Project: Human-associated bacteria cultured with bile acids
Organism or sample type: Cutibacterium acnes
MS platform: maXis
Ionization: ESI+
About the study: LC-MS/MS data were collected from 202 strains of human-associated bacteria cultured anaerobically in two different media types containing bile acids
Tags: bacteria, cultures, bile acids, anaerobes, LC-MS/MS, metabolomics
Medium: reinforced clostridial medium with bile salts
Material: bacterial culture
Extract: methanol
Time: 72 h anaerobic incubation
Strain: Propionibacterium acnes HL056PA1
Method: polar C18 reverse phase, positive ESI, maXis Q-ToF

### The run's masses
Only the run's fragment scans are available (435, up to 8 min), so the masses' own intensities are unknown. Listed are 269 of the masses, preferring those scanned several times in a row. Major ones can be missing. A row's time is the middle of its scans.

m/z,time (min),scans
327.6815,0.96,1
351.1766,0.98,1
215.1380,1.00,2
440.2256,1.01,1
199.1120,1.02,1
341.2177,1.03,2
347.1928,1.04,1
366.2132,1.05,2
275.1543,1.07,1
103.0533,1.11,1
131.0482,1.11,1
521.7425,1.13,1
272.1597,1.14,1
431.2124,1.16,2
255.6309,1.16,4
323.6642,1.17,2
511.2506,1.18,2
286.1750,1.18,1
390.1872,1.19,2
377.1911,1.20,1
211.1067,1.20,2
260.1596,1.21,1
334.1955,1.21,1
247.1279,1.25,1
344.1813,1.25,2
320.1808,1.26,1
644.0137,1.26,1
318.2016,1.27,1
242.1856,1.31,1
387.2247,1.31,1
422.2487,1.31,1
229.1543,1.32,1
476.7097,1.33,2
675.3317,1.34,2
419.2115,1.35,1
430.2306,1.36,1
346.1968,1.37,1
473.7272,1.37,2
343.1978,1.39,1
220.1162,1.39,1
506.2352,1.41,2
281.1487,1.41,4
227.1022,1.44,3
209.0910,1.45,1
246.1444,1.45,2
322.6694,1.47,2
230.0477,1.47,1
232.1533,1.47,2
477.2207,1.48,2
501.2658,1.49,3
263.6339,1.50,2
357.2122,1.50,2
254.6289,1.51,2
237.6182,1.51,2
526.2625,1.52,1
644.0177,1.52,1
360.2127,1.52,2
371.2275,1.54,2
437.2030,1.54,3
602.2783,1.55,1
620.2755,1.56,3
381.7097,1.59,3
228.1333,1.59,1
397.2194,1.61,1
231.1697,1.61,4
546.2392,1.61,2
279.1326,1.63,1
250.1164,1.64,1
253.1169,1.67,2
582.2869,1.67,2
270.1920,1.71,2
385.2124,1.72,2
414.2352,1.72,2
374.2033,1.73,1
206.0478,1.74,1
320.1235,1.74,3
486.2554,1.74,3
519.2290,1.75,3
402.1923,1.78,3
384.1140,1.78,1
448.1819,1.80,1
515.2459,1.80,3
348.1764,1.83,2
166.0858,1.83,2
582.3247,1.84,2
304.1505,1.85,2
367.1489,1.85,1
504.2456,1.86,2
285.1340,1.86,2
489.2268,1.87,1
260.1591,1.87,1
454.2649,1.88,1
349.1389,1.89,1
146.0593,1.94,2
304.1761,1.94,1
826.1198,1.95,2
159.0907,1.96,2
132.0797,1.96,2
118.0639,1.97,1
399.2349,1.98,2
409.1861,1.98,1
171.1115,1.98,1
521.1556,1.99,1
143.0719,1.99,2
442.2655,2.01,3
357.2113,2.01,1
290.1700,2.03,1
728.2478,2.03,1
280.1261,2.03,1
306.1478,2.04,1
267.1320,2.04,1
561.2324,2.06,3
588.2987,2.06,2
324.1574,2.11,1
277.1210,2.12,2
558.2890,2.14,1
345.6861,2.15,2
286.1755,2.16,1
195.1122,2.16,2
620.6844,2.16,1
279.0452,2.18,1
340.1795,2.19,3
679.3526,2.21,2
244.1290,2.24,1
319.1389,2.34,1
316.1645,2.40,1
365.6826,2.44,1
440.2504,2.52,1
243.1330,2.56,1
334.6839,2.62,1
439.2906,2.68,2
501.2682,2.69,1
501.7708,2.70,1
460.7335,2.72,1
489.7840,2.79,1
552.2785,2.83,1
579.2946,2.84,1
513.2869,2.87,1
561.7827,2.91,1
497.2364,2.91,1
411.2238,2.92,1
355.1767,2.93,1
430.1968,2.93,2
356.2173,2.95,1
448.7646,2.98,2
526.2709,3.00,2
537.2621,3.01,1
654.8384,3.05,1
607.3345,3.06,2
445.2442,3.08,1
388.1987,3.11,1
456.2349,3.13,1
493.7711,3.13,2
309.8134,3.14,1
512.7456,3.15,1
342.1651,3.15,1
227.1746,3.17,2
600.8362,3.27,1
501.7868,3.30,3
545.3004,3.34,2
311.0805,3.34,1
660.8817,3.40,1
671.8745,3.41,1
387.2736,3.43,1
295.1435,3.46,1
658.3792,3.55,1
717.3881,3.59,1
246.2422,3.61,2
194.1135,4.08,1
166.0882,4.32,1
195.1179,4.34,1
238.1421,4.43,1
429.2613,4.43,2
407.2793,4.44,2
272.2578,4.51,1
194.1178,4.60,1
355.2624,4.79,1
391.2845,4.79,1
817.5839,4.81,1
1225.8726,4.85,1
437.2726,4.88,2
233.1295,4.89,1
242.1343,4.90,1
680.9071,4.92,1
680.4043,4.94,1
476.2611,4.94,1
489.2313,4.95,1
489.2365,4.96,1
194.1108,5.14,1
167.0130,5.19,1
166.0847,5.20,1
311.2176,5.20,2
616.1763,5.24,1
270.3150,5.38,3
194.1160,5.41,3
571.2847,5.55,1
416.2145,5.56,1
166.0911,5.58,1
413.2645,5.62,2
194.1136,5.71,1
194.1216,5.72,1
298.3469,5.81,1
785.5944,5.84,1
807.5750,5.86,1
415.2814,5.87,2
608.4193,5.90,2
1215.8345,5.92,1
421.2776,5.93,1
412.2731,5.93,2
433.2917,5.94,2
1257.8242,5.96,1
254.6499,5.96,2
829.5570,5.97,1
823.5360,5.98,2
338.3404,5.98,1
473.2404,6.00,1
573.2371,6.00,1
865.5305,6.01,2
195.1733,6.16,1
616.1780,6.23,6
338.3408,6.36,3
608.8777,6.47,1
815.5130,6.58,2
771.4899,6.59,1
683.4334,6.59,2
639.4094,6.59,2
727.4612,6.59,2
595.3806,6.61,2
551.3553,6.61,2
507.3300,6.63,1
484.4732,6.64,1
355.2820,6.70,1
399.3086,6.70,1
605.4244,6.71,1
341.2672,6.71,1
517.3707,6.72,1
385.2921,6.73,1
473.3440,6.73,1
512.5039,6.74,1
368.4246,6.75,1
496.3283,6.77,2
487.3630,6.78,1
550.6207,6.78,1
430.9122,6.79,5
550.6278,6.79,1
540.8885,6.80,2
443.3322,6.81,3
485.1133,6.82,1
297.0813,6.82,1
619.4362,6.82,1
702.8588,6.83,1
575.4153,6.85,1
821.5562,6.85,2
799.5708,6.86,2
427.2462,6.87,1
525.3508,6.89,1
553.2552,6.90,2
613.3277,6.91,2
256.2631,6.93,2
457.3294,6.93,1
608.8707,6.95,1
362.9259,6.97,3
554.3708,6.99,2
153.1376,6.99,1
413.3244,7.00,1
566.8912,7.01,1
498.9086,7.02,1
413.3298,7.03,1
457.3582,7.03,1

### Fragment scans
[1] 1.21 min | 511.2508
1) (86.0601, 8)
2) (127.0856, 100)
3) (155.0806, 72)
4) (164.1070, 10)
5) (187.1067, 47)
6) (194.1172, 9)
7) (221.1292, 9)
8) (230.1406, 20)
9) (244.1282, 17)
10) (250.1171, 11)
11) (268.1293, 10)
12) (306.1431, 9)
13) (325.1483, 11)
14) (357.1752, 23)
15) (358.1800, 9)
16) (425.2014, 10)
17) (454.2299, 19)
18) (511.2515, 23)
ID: Tentatively CC(NC(=O)C1CCCN1C(=O)CNC(=O)C1CC(O)CN1C(=O)C1CCCN1C(=O)CN)C(=O)O or a related isomer (C22H34N6O8, [M+H]+).
Fragment ions: 511.2515 C22H35N6O8+ precursor; 454.2299 C20H32N5O7+; 425.2014 C19H29N4O7+; 357.1752 C15H25N4O6+; 268.1293 C12H18N3O4+; 244.1282 C10H18N3O4+; 230.1406 C12H16N5+; 221.1292 C12H17N2O2+; 194.1172 C11H16NO2+; 164.1070 C10H14NO+; 155.0806 C7H11N2O2+; 86.0601 C4H8NO+

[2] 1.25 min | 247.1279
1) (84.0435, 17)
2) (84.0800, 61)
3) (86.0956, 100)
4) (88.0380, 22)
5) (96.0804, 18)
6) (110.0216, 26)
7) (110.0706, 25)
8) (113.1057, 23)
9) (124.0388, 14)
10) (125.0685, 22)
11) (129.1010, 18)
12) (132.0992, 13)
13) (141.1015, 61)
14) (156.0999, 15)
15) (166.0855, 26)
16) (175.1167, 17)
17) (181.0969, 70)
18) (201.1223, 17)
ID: [M+H]+ of C10H18N2O5; probably aspartylleucine, CC(C)CC(NC(=O)C(N)CC(=O)O)C(=O)O or a near isomer.
Structure candidates for C10H18N2O5 [M+H]+, most likely first: aspartylleucine, CC(C)CC(NC(=O)C(N)CC(=O)O)C(=O)O (0.36); Asp-Ile, CCC(C)C(NC(=O)C(N)CC(=O)O)C(=O)O (0.04); other (0.60)
Fragment ions: 201.1223 C9H17N2O3+; 181.0969 C9H13N2O2+; 166.0855 C9H12NO2+; 141.1015 C7H13N2O+; 124.0388 C6H6NO2+; 96.0804 C6H10N+; 86.0956 C5H12N+; 84.0800 C5H10N+; 84.0435 C4H6NO+

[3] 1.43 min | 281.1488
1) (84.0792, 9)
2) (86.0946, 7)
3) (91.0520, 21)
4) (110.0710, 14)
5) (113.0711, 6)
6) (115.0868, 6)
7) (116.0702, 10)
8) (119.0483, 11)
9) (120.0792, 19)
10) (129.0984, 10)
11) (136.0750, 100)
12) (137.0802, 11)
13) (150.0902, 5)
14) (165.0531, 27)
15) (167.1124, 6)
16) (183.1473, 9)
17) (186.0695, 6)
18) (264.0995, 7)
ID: C14H21N2O4+; most likely C14H20N2O4 as [M+H]+. No structure assigned.
Fragment ions: 136.0750 C8H10NO+; 119.0483 C8H7O+; 116.0702 C5H10NO2+; 115.0868 C5H11N2O+; 113.0711 C5H9N2O+

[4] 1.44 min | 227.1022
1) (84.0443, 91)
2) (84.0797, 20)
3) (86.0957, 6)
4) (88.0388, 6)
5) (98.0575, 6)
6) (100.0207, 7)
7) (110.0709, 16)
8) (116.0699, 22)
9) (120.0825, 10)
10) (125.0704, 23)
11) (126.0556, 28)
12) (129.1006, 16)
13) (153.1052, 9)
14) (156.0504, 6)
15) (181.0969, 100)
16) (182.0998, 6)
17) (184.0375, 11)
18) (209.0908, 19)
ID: C10H15N2O4+; most likely C10H14N2O4 as [M+H]+. No structure assigned.
Structure candidates for C10H14N2O4 [M+H]+, most likely first: Cyclo(Pro-Glu), O=C(O)CCC1NC(=O)C2CCCN2C1=O (0.29); PyroGlu-Pro, O=C1CCC(C(=O)N2CCCC2C(=O)O)N1 (0.05); other (0.66)
Fragment ions: 209.0908 C10H13N2O3+; 181.0969 C9H13N2O2+; 126.0556 C6H8NO2+; 125.0704 C6H9N2O+; 116.0699 C5H10NO2+; 88.0388 C3H6NO2+; 86.0957 C5H12N+; 84.0443 C4H6NO+

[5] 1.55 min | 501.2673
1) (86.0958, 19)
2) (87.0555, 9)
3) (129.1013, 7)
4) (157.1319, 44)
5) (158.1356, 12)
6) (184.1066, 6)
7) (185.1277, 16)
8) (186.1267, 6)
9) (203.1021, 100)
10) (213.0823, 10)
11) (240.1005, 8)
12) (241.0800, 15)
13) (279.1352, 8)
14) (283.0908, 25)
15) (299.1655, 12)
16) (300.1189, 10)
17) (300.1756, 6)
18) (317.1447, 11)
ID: C21H37N6O8+; most likely C21H36N6O8 as [M+H]+. No structure assigned.
Fragment ions: 317.1447 C12H21N4O6+; 300.1756 C10H26N3O7+; 300.1189 C12H18N3O6+; 279.1352 C14H19N2O4+; 213.0823 C4H13N4O6+; 203.1021 C8H15N2O4+; 186.1267 C13H16N+; 185.1277 C9H17N2O2+; 87.0555 C3H7N2O+; 86.0958 C5H12N+

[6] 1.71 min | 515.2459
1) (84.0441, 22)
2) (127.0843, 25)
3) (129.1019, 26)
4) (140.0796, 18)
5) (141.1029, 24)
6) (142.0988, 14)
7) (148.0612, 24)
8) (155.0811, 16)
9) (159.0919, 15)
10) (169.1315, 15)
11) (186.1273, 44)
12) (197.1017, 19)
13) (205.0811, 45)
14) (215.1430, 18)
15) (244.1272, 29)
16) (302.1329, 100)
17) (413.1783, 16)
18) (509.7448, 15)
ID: C21H35N6O9+; most likely C21H34N6O9 as [M+H]+. No structure assigned. This scan alone may not settle the call.
Structure candidates for C21H34N6O9 [M+H]+, most likely first: CC(C)C(NC(=O)C(N)CC(N)=O)C(=O)N1CCCC1C(=O)NCC(=O)NC(CCC(=O)O)C(=O)O (in silico) (0.15); other (0.85)
Fragment ions: 244.1272 C8H16N6O3+•; 215.1430 C15H19O+; 205.0811 C7H13N2O5+; 197.1017 C7H17O6+; 186.1273 C13H16N+; 159.0919 C10H11N2+; 155.0811 C7H11N2O2+; 141.1029 C7H13N2O+; 129.1019 C6H13N2O+; 84.0441 C4H6NO+

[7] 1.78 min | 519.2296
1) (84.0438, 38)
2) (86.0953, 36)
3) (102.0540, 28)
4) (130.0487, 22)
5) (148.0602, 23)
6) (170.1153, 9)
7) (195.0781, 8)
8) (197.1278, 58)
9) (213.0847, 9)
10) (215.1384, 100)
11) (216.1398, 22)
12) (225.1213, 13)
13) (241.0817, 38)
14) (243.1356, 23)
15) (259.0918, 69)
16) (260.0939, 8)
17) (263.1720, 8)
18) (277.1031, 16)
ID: C21H35N4O11+; most likely C21H34N4O11 as [M+H]+. No structure assigned. Likely class: Polypeptides.
Structure candidates for C21H34N4O11 [M+H]+, most likely first: CC(C)CC(NC(=O)C(N)CCC(=O)O)C(=O)NC(CCC(=O)O)C(=O)NC(CCC(=O)O)C(=O)O (in silico) (0.15); other (0.85)
Fragment ions: 277.1031 C10H17N2O7+; 263.1720 C10H23N4O4+; 259.0918 C10H15N2O6+; 243.1356 C14H17N3O+•; 241.0817 C10H13N2O5+; 215.1384 C10H19N2O3+; 197.1278 C10H17N2O2+; 148.0602 C5H10NO4+; 102.0540 C4H8NO2+; 84.0438 C4H6NO+

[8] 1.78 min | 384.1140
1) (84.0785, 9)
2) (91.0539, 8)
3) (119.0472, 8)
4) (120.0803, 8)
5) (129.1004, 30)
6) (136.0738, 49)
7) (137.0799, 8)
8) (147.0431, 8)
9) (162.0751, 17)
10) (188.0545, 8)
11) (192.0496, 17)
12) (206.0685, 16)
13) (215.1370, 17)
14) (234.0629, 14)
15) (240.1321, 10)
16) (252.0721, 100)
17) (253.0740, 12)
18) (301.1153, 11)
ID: [M+H]+ of C14H17N5O8, probably S-N6-succinyladenosine, O=C(O)CC(Nc1ncnc2c1ncn2C1OC(CO)C(O)C1O)C(=O)O.
Structure candidates for C14H17N5O8 [M+H]+, most likely first: S-N6-succinyladenosine, O=C(O)CC(Nc1ncnc2c1ncn2C1OC(CO)C(O)C1O)C(=O)O (0.79); other (0.21)
Fragment ions: 301.1153 C11H17N4O6+; 252.0721 C9H10N5O4+ (piece *n1cnc2c(NC(CC(=O)O)C(=O)O)ncnc21); 234.0629 C9H8N5O3+; 206.0685 C10H10N2O3+•; 192.0496 C6H10NO6+; 188.0545 C7H10NO5+; 91.0539 C7H7+

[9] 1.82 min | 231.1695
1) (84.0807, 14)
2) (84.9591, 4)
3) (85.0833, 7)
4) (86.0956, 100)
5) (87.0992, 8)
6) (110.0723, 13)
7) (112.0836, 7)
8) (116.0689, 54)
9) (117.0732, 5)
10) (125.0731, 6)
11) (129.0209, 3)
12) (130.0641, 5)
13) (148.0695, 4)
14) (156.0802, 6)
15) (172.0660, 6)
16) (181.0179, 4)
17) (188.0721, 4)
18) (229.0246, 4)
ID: C11H23N2O3+; most likely C11H22N2O3 as [M+H]+. No structure assigned. Likely class: Carboxylic acids and derivatives. This scan alone may not settle the call.
Fragment ions: 86.0956 C5H12N+; 84.0807 C5H10N+

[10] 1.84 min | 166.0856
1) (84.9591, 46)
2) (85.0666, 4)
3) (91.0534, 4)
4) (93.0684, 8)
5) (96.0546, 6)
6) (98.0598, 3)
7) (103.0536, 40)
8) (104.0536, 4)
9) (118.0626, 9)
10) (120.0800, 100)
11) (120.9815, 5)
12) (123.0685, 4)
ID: [M+H]+ of C9H11NO2, probably Phenylalanine, NC(Cc1ccccc1)C(=O)O.
Structure candidates for C9H11NO2 [M+H]+, most likely first: Phenylalanine, NC(Cc1ccccc1)C(=O)O (0.87); other (0.13)
Fragment ions: 103.0536 C8H7+

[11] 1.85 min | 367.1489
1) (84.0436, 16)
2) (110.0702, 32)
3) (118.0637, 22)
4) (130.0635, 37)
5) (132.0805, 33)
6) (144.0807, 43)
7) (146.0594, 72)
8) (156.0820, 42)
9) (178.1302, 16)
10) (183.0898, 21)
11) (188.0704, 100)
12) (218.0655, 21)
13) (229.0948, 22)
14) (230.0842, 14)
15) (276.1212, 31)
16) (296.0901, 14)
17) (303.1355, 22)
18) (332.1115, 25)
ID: Tentative: 1-beta-D-Glucopyranosyl-L-tryptophan (C17H22N2O7, [M+H]+), n1(C2OC(CO)C(O)C(O)C2O)cc(CC(N)C(=O)O)c2ccccc21, or a close isomer.
Fragment ions: 332.1115 C17H18NO6+; 303.1355 C16H19N2O4+; 230.0842 C16H10N2+•; 229.0948 C10H15NO5+•; 218.0655 C8H12NO6+; 188.0704 C11H10NO2+; 183.0898 C9H13NO3+•; 146.0594 C9H8NO+; 144.0807 C10H10N+; 132.0805 C9H10N+

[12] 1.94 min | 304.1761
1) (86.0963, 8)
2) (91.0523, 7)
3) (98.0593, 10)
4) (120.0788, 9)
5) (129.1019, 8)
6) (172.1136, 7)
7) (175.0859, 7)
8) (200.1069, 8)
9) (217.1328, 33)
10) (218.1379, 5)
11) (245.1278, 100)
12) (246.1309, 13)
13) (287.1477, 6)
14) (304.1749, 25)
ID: [M+H]+ of C15H21N5O2; probably N=C(N)NCCCC1NC(=O)C(Cc2ccccc2)NC1=O or a near isomer. Likely class: Carboxylic acids and derivatives.
Fragment ions: 304.1749 C15H22N5O2+ precursor; 245.1278 C14H17N2O2+; 217.1328 C13H17N2O+; 200.1069 C13H14NO+; 175.0859 C10H11N2O+; 129.1019 C6H13N2O+; 98.0593 C5H8NO+; 86.0963 C5H12N+

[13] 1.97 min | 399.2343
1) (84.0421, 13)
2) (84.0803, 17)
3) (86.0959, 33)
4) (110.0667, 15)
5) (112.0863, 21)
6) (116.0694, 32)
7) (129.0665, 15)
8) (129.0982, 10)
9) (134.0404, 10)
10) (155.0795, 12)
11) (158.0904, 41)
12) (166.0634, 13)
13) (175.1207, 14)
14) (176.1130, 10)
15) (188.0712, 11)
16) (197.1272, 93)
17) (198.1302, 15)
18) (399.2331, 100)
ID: Tentatively Pyroglutamylisoleucylarginine, CCC(C)C(NC(=O)C1CCC(=O)N1)C(=O)NC(CCCN=C(N)N)C(=O)O or a related isomer (C17H30N6O5, [M+H]+).
Structure candidates for C17H30N6O5 [M+H]+, most likely first: Pyroglutamylisoleucylarginine, CCC(C)C(NC(=O)C1CCC(=O)N1)C(=O)NC(CCCN=C(N)N)C(=O)O (0.15); CC(C)CC(NC(=O)C1CCC(=O)N1)C(=O)NC(CCCN=C(N)N)C(=O)O (0.06); other (0.79)
Fragment ions: 399.2331 C17H31N6O5+ precursor; 197.1272 C8H15N5O+•; 188.0712 C11H10NO2+; 166.0634 C9H10O3+•; 155.0795 C5H9N5O+•; 129.0665 C5H9N2O2+; 112.0863 C5H10N3+; 86.0959 C5H12N+; 84.0803 C5H10N+

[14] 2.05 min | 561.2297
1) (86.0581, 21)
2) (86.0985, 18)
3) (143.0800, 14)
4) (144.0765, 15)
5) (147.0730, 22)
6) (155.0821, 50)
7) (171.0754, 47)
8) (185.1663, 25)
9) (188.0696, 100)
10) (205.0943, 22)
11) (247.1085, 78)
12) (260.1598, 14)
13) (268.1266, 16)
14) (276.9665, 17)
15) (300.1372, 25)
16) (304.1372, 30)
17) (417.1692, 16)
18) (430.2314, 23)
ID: [M+NH4]+ of C23H34N3O10P; probably phosphoramidon, CC(C)CC(NP(=O)(O)OC1OC(C)C(O)C(O)C1O)C(=O)NC(Cc1c[nH]c2ccccc12)C(=O)O or a near isomer. This scan alone may not settle the call.
Structure candidates for C23H34N3O10P [M+NH4]+, most likely first: phosphoramidon, CC(C)CC(NP(=O)(O)OC1OC(C)C(O)C(O)C1O)C(=O)NC(Cc1c[nH]c2ccccc12)C(=O)O (0.40); other (0.60)
Fragment ions: 260.1598 C11H22N3O4+; 171.0754 C7H11N2O3+; 155.0821 C7H11N2O2+; 144.0765 C5H10N3O2+

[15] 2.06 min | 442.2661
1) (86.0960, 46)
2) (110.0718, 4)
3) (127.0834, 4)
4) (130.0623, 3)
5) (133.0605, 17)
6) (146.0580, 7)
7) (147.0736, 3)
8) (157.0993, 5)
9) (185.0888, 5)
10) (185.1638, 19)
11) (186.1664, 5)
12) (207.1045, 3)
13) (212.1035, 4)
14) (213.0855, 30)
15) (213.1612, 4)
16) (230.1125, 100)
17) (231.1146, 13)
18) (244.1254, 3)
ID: C20H36N5O6+; most likely C20H35N5O6 as [M+H]+. No structure assigned.
Structure candidates for C20H35N5O6 [M+H]+, most likely first: CC(C)CC(N)C(=O)NC(C(=O)N1CCCC1C(=O)NC(CC(N)=O)C(=O)O)C(C)C (in silico) (0.09); CCC(C)C(N)C(=O)NC(C(=O)N1CCCC1C(=O)NC(CC(N)=O)C(=O)O)C(C)C (in silico) (0.06); other (0.85)
Fragment ions: 230.1125 C9H16N3O4+; 213.0855 C7H11N5O3+•; 212.1035 C9H14N3O3+; 133.0605 C4H9N2O3+; 86.0960 C5H12N+

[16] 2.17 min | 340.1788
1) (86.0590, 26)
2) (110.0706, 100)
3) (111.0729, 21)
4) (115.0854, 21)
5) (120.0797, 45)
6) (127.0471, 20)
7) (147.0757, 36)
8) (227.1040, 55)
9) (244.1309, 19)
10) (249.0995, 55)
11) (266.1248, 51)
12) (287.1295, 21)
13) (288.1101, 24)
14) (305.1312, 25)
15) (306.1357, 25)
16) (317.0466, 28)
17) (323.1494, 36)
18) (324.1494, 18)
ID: Tentatively Alogliptin, Cn1c(=O)cc(N2CCCC(N)C2)n(Cc2ccccc2C#N)c1=O or a related isomer (C18H21N5O2, [M+H]+). This scan alone may not settle the call.
Structure candidates for C18H21N5O2 [M+H]+, most likely first: Alogliptin, Cn1c(=O)cc(N2CCCC(N)C2)n(Cc2ccccc2C#N)c1=O (0.35); other (0.65)
Fragment ions: 323.1494 C18H19N4O2+; 306.1357 C17H16N5O+; 287.1295 C18H15N4+; 249.0995 C14H11N5+•; 244.1309 C13H16N4O+•; 227.1040 C13H13N3O+•; 110.0706 C5H8N3+

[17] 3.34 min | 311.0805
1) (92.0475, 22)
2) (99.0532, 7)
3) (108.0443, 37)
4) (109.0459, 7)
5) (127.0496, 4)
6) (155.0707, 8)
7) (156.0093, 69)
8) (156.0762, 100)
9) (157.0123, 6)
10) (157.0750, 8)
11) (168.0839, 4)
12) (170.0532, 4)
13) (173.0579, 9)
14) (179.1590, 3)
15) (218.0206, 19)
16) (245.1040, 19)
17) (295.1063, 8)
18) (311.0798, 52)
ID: Level 3: C12H14N4O4S | [M+H]+ | Sulfadimethoxine or isomer | COc1cc(NS(=O)(=O)c2ccc(N)cc2)nc(OC)n1 Ambiguous: Sulfadoxine (COc1ncnc(NS(=O)(=O)c2ccc(N)cc2)c1OC) fits too.
Fragment ions: 311.0798 C12H15N4O4S+ precursor; 245.1040 C12H13N4O2+; 156.0762 C6H10N3O2+; 156.0093 C4H4N4OS+•; 155.0707 C8H11O3+; 127.0496 C5H7N2O2+; 108.0443 C6H6NO+

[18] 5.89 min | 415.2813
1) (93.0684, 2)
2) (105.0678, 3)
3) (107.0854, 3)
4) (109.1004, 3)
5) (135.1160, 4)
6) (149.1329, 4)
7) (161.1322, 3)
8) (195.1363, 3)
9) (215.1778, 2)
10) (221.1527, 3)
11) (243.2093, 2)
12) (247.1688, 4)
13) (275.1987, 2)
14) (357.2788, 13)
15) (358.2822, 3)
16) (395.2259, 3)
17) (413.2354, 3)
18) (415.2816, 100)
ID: [M+Na]+ of C24H40O4. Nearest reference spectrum Deoxycholic acid, CC(CCC(=O)O)C1CCC2C3CCC4CC(O)CCC4(C)C3CC(O)C12C; the fit is partial, so an isomer is as likely. Ambiguous: Isodeoxycholic acid (CC(CCC(=O)O)C1CCC2C3C(O)CC4CCCCC4(C)C3CC(O)C12C) fits too.
Fragment ions: 415.2816 C24H40NaO4+ precursor; 357.2788 C24H37O2+; 275.1987 C16H28NaO2+; 247.1688 C16H23O2+; 221.1527 C14H21O2+; 195.1363 C10H20NaO2+; 161.1322 C12H17+; 149.1329 C11H17+; 135.1160 C10H15+; 109.1004 C8H13+; 107.0854 C8H11+

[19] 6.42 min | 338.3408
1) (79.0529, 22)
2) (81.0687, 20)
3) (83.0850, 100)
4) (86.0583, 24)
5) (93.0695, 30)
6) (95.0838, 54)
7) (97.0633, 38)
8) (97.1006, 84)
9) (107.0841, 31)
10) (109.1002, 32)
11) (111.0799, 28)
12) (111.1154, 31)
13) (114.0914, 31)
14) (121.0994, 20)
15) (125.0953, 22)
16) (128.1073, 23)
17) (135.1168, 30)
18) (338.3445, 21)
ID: C22H44NO+; most likely C22H43NO as [M+H]+. No structure assigned.
Fragment ions: 338.3445 C22H44NO+ precursor; 135.1168 C10H15+; 128.1073 C7H14NO+; 125.0953 C8H13O+; 114.0914 C6H12NO+; 111.0799 C7H11O+; 109.1002 C8H13+; 97.1006 C7H13+; 93.0695 C7H9+; 83.0850 C6H11+

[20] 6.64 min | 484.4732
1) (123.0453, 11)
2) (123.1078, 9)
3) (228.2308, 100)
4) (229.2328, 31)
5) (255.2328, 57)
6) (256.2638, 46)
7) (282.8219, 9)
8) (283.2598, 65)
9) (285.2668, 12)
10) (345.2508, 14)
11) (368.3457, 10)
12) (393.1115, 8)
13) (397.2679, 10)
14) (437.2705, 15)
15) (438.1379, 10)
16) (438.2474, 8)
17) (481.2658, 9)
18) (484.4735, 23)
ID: A weak lead: Cer 30:0;O2, C30H61NO3, [M+H]+.
Fragment ions: 484.4735 C30H62NO3+ precursor; 256.2638 C16H34NO+; 255.2328 C16H31O2+; 228.2308 C14H30NO+

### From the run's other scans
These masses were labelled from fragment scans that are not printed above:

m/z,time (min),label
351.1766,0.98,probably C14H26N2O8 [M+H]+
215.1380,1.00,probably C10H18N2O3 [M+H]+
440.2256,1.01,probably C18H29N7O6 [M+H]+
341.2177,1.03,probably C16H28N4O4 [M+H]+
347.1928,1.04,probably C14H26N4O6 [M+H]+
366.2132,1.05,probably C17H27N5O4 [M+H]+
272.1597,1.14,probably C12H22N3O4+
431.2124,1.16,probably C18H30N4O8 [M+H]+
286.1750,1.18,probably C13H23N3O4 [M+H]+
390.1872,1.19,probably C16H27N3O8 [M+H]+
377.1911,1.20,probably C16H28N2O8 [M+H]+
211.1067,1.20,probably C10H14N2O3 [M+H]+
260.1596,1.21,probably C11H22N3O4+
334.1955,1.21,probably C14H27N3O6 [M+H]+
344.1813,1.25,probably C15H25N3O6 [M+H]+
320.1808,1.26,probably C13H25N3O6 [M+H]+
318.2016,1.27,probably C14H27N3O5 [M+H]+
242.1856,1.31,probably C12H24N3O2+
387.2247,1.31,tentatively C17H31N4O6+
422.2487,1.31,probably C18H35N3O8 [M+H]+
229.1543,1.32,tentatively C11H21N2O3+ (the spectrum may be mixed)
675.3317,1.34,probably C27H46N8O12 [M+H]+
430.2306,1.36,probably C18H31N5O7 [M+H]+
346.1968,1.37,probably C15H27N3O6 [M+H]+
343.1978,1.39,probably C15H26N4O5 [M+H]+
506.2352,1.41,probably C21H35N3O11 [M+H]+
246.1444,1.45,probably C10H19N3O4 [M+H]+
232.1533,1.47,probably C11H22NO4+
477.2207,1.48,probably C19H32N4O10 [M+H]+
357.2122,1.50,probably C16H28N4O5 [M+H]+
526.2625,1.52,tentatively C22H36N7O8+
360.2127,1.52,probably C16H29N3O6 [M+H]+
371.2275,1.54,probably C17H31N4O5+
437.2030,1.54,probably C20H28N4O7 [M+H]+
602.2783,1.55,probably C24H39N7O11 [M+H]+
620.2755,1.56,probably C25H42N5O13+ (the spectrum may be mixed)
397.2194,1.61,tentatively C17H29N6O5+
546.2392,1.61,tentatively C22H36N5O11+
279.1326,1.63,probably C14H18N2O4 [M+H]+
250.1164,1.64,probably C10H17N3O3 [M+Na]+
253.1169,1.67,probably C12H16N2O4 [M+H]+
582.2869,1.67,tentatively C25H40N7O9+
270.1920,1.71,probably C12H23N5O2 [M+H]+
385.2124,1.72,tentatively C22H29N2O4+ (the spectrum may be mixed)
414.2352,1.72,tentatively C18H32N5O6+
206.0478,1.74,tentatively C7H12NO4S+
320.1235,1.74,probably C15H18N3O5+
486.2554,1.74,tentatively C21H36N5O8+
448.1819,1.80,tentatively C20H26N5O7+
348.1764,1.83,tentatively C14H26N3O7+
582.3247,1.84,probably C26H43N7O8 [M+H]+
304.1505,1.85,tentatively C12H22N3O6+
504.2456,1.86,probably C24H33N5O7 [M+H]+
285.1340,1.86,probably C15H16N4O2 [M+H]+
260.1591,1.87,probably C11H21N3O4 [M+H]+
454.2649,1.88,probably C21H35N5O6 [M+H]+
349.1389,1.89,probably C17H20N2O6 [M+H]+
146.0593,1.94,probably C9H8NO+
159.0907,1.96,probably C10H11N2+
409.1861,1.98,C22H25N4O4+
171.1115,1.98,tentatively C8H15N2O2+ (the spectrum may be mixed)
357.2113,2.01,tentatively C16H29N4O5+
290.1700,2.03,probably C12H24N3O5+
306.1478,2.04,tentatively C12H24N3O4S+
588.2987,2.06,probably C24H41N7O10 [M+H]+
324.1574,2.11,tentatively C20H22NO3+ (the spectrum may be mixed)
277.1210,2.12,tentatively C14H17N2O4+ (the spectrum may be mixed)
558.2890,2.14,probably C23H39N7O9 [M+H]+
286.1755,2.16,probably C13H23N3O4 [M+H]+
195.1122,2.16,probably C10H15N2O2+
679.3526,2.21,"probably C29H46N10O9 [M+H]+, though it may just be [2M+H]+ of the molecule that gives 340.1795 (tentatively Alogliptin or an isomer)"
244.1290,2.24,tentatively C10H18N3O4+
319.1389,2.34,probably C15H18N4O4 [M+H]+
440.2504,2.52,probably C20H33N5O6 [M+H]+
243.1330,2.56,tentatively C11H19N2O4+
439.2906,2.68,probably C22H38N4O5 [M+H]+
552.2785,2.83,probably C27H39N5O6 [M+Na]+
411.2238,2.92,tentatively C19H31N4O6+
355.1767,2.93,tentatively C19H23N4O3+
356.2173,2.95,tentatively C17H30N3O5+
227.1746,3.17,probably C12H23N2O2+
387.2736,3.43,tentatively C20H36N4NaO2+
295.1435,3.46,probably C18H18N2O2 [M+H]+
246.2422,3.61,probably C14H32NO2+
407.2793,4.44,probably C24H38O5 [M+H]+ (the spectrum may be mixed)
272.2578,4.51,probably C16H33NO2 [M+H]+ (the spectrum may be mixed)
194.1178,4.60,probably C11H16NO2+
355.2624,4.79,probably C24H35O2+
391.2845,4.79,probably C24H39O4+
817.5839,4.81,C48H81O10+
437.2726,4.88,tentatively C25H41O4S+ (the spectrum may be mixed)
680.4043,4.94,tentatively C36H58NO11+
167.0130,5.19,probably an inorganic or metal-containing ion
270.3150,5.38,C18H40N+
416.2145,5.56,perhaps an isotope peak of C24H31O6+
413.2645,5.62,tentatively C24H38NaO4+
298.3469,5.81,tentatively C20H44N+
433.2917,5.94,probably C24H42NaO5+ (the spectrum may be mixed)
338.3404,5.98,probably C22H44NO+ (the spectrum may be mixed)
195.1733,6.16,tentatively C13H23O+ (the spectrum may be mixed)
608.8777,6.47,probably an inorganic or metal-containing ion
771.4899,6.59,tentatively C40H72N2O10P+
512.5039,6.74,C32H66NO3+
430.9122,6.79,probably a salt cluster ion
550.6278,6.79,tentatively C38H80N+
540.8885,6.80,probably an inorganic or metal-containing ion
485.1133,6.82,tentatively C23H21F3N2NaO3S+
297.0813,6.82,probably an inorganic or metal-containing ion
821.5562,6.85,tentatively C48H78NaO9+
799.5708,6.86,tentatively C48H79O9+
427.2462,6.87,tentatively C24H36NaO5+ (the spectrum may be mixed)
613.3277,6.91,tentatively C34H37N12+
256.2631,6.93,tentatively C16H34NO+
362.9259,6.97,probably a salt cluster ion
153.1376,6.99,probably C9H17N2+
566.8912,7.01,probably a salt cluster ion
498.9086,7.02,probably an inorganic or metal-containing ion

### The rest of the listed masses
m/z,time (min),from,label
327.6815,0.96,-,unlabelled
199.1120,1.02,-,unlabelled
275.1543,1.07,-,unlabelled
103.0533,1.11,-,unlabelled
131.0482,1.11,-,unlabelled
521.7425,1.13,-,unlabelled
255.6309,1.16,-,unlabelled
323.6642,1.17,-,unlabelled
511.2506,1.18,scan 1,"tentatively CC(NC(=O)C1CCCN1C(=O)CNC(=O)C1CC(O)CN1C(=O)C1CCCN1C(=O)CN)C(=O)O or an isomer, C22H34N6O8 [M+H]+"
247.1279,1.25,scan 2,"likely aspartylleucine or an isomer, C10H18N2O5 [M+H]+"
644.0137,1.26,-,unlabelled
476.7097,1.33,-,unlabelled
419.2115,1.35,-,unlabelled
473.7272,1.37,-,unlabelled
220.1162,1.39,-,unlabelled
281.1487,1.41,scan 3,probably C14H20N2O4 [M+H]+
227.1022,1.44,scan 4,probably C10H14N2O4 [M+H]+
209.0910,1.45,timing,probably [M+H-H2O]+ of the molecule that gives 227.1022 (C10H14N2O4)
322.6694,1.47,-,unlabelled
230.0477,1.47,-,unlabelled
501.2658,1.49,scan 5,probably C21H36N6O8 [M+H]+
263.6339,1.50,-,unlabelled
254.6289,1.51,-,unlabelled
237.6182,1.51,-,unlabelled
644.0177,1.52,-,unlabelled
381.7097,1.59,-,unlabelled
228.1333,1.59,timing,probably [M+H]+ of the molecule that gives 250.1164 (C10H17N3O3)
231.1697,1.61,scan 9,probably C11H22N2O3 [M+H]+
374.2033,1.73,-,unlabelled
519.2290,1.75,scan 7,probably C21H34N4O11 [M+H]+
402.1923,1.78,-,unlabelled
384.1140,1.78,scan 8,"likely S-N6-succinyladenosine, C14H17N5O8 [M+H]+"
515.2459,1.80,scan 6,probably C21H34N6O9 [M+H]+
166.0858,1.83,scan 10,"likely Phenylalanine, C9H11NO2 [M+H]+"
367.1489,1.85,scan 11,"tentatively 1-beta-D-Glucopyranosyl-L-tryptophan or an isomer, C17H22N2O7 [M+H]+"
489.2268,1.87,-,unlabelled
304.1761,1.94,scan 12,"likely N=C(N)NCCCC1NC(=O)C(Cc2ccccc2)NC1=O or an isomer, C15H21N5O2 [M+H]+"
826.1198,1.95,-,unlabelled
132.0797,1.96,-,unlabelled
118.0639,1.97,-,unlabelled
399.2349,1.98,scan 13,"tentatively Pyroglutamylisoleucylarginine or an isomer, C17H30N6O5 [M+H]+"
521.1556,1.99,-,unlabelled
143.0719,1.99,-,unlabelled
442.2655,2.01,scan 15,probably C20H35N5O6 [M+H]+
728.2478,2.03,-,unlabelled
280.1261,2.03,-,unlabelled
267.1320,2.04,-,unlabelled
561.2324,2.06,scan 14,"likely phosphoramidon or an isomer, C23H34N3O10P [M+NH4]+"
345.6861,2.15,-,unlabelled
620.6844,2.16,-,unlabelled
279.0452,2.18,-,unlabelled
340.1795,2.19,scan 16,"tentatively Alogliptin or an isomer, C18H21N5O2 [M+H]+"
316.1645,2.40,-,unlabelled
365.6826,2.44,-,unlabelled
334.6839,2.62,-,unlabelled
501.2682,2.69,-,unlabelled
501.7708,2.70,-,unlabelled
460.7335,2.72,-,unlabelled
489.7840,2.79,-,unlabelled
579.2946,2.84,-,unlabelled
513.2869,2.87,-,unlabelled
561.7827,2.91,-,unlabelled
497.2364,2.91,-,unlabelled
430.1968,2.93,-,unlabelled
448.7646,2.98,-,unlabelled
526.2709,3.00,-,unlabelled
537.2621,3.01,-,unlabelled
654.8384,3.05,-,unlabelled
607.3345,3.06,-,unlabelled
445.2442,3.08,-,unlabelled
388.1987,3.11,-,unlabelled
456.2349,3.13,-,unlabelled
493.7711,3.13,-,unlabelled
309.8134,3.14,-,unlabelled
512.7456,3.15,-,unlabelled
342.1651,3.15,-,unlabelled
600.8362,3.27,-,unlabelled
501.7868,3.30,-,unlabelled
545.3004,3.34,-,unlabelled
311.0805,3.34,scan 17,"tentatively Sulfadimethoxine or an isomer, C12H14N4O4S [M+H]+, often an added standard"
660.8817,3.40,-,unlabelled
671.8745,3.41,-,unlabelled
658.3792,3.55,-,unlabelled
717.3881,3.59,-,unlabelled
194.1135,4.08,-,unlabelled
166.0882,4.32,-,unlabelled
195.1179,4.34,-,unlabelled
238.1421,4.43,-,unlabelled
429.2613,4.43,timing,probably [M+Na]+ of the molecule that gives 407.2793 (C24H38O5)
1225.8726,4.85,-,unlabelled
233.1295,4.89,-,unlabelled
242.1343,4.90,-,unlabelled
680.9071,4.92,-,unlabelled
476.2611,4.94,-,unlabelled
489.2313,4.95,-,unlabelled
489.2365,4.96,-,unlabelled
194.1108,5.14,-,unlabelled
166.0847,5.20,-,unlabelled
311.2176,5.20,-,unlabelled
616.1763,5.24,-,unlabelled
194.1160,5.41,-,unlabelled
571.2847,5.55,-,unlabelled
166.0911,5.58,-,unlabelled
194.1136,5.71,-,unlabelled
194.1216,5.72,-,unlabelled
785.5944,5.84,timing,probably [2M+H]+ of the molecule that gives 415.2814 (tentatively Deoxycholic acid or an isomer)
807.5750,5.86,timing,probably [2M+Na]+ of the molecule that gives 415.2814 (tentatively Deoxycholic acid or an isomer)
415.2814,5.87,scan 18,"tentatively Deoxycholic acid or an isomer, C24H40O4 [M+Na]+"
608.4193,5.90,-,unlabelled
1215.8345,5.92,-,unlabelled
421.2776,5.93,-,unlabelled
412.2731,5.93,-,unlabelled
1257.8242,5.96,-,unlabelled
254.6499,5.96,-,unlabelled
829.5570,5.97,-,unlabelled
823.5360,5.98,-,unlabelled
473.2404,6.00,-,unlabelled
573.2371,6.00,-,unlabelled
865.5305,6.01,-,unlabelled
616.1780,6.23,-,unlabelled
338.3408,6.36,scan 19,probably C22H43NO [M+H]+
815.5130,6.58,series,"probably an ethoxylated polymer, one of a series with steps of C2H4O"
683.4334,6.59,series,"probably an ethoxylated polymer, one of a series with steps of C2H4O"
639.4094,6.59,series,"probably an ethoxylated polymer, one of a series with steps of C2H4O"
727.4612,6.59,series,"probably an ethoxylated polymer, one of a series with steps of C2H4O"
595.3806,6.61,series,"probably an ethoxylated polymer, one of a series with steps of C2H4O"
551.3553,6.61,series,"probably an ethoxylated polymer, one of a series with steps of C2H4O"
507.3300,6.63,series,"probably an ethoxylated polymer, one of a series with steps of C2H4O"
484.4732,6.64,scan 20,"tentatively Cer 30:0;O2, C30H61NO3 [M+H]+"
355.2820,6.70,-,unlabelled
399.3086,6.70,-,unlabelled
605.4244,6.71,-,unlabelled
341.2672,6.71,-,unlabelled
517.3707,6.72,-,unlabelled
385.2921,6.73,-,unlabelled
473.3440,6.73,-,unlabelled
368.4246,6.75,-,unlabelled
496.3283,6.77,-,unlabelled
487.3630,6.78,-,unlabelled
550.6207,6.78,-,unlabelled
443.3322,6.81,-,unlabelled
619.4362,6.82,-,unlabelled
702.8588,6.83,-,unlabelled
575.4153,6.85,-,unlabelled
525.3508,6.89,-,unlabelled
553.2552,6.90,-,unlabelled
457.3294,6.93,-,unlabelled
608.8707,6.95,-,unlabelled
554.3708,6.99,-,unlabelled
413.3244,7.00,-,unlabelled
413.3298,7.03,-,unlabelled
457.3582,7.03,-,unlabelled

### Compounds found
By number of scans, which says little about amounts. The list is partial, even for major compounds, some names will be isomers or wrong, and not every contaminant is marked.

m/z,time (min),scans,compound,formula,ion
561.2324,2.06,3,likely phosphoramidon or an isomer,C23H34N3O10P,[M+NH4]+
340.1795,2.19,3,tentatively Alogliptin or an isomer,C18H21N5O2,[M+H]+
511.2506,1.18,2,tentatively CC(NC(=O)C1CCCN1C(=O)CNC(=O)C1CC(O)CN1C(=O)C1CCCN1C(=O)CN)C(=O)O or an isomer,C22H34N6O8,[M+H]+
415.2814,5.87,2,tentatively Deoxycholic acid or an isomer,C24H40O4,[M+Na]+
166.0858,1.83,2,likely Phenylalanine,C9H11NO2,[M+H]+
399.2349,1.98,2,tentatively Pyroglutamylisoleucylarginine or an isomer,C17H30N6O5,[M+H]+
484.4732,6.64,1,tentatively Cer 30:0;O2,C30H61NO3,[M+H]+
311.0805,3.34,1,"tentatively Sulfadimethoxine or an isomer, often an added standard",C12H14N4O4S,[M+H]+
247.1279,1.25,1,likely aspartylleucine or an isomer,C10H18N2O5,[M+H]+
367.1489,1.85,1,tentatively 1-beta-D-Glucopyranosyl-L-tryptophan or an isomer,C17H22N2O7,[M+H]+
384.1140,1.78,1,likely S-N6-succinyladenosine,C14H17N5O8,[M+H]+
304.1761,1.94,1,likely N=C(N)NCCCC1NC(=O)C(Cc2ccccc2)NC1=O or an isomer,C15H21N5O2,[M+H]+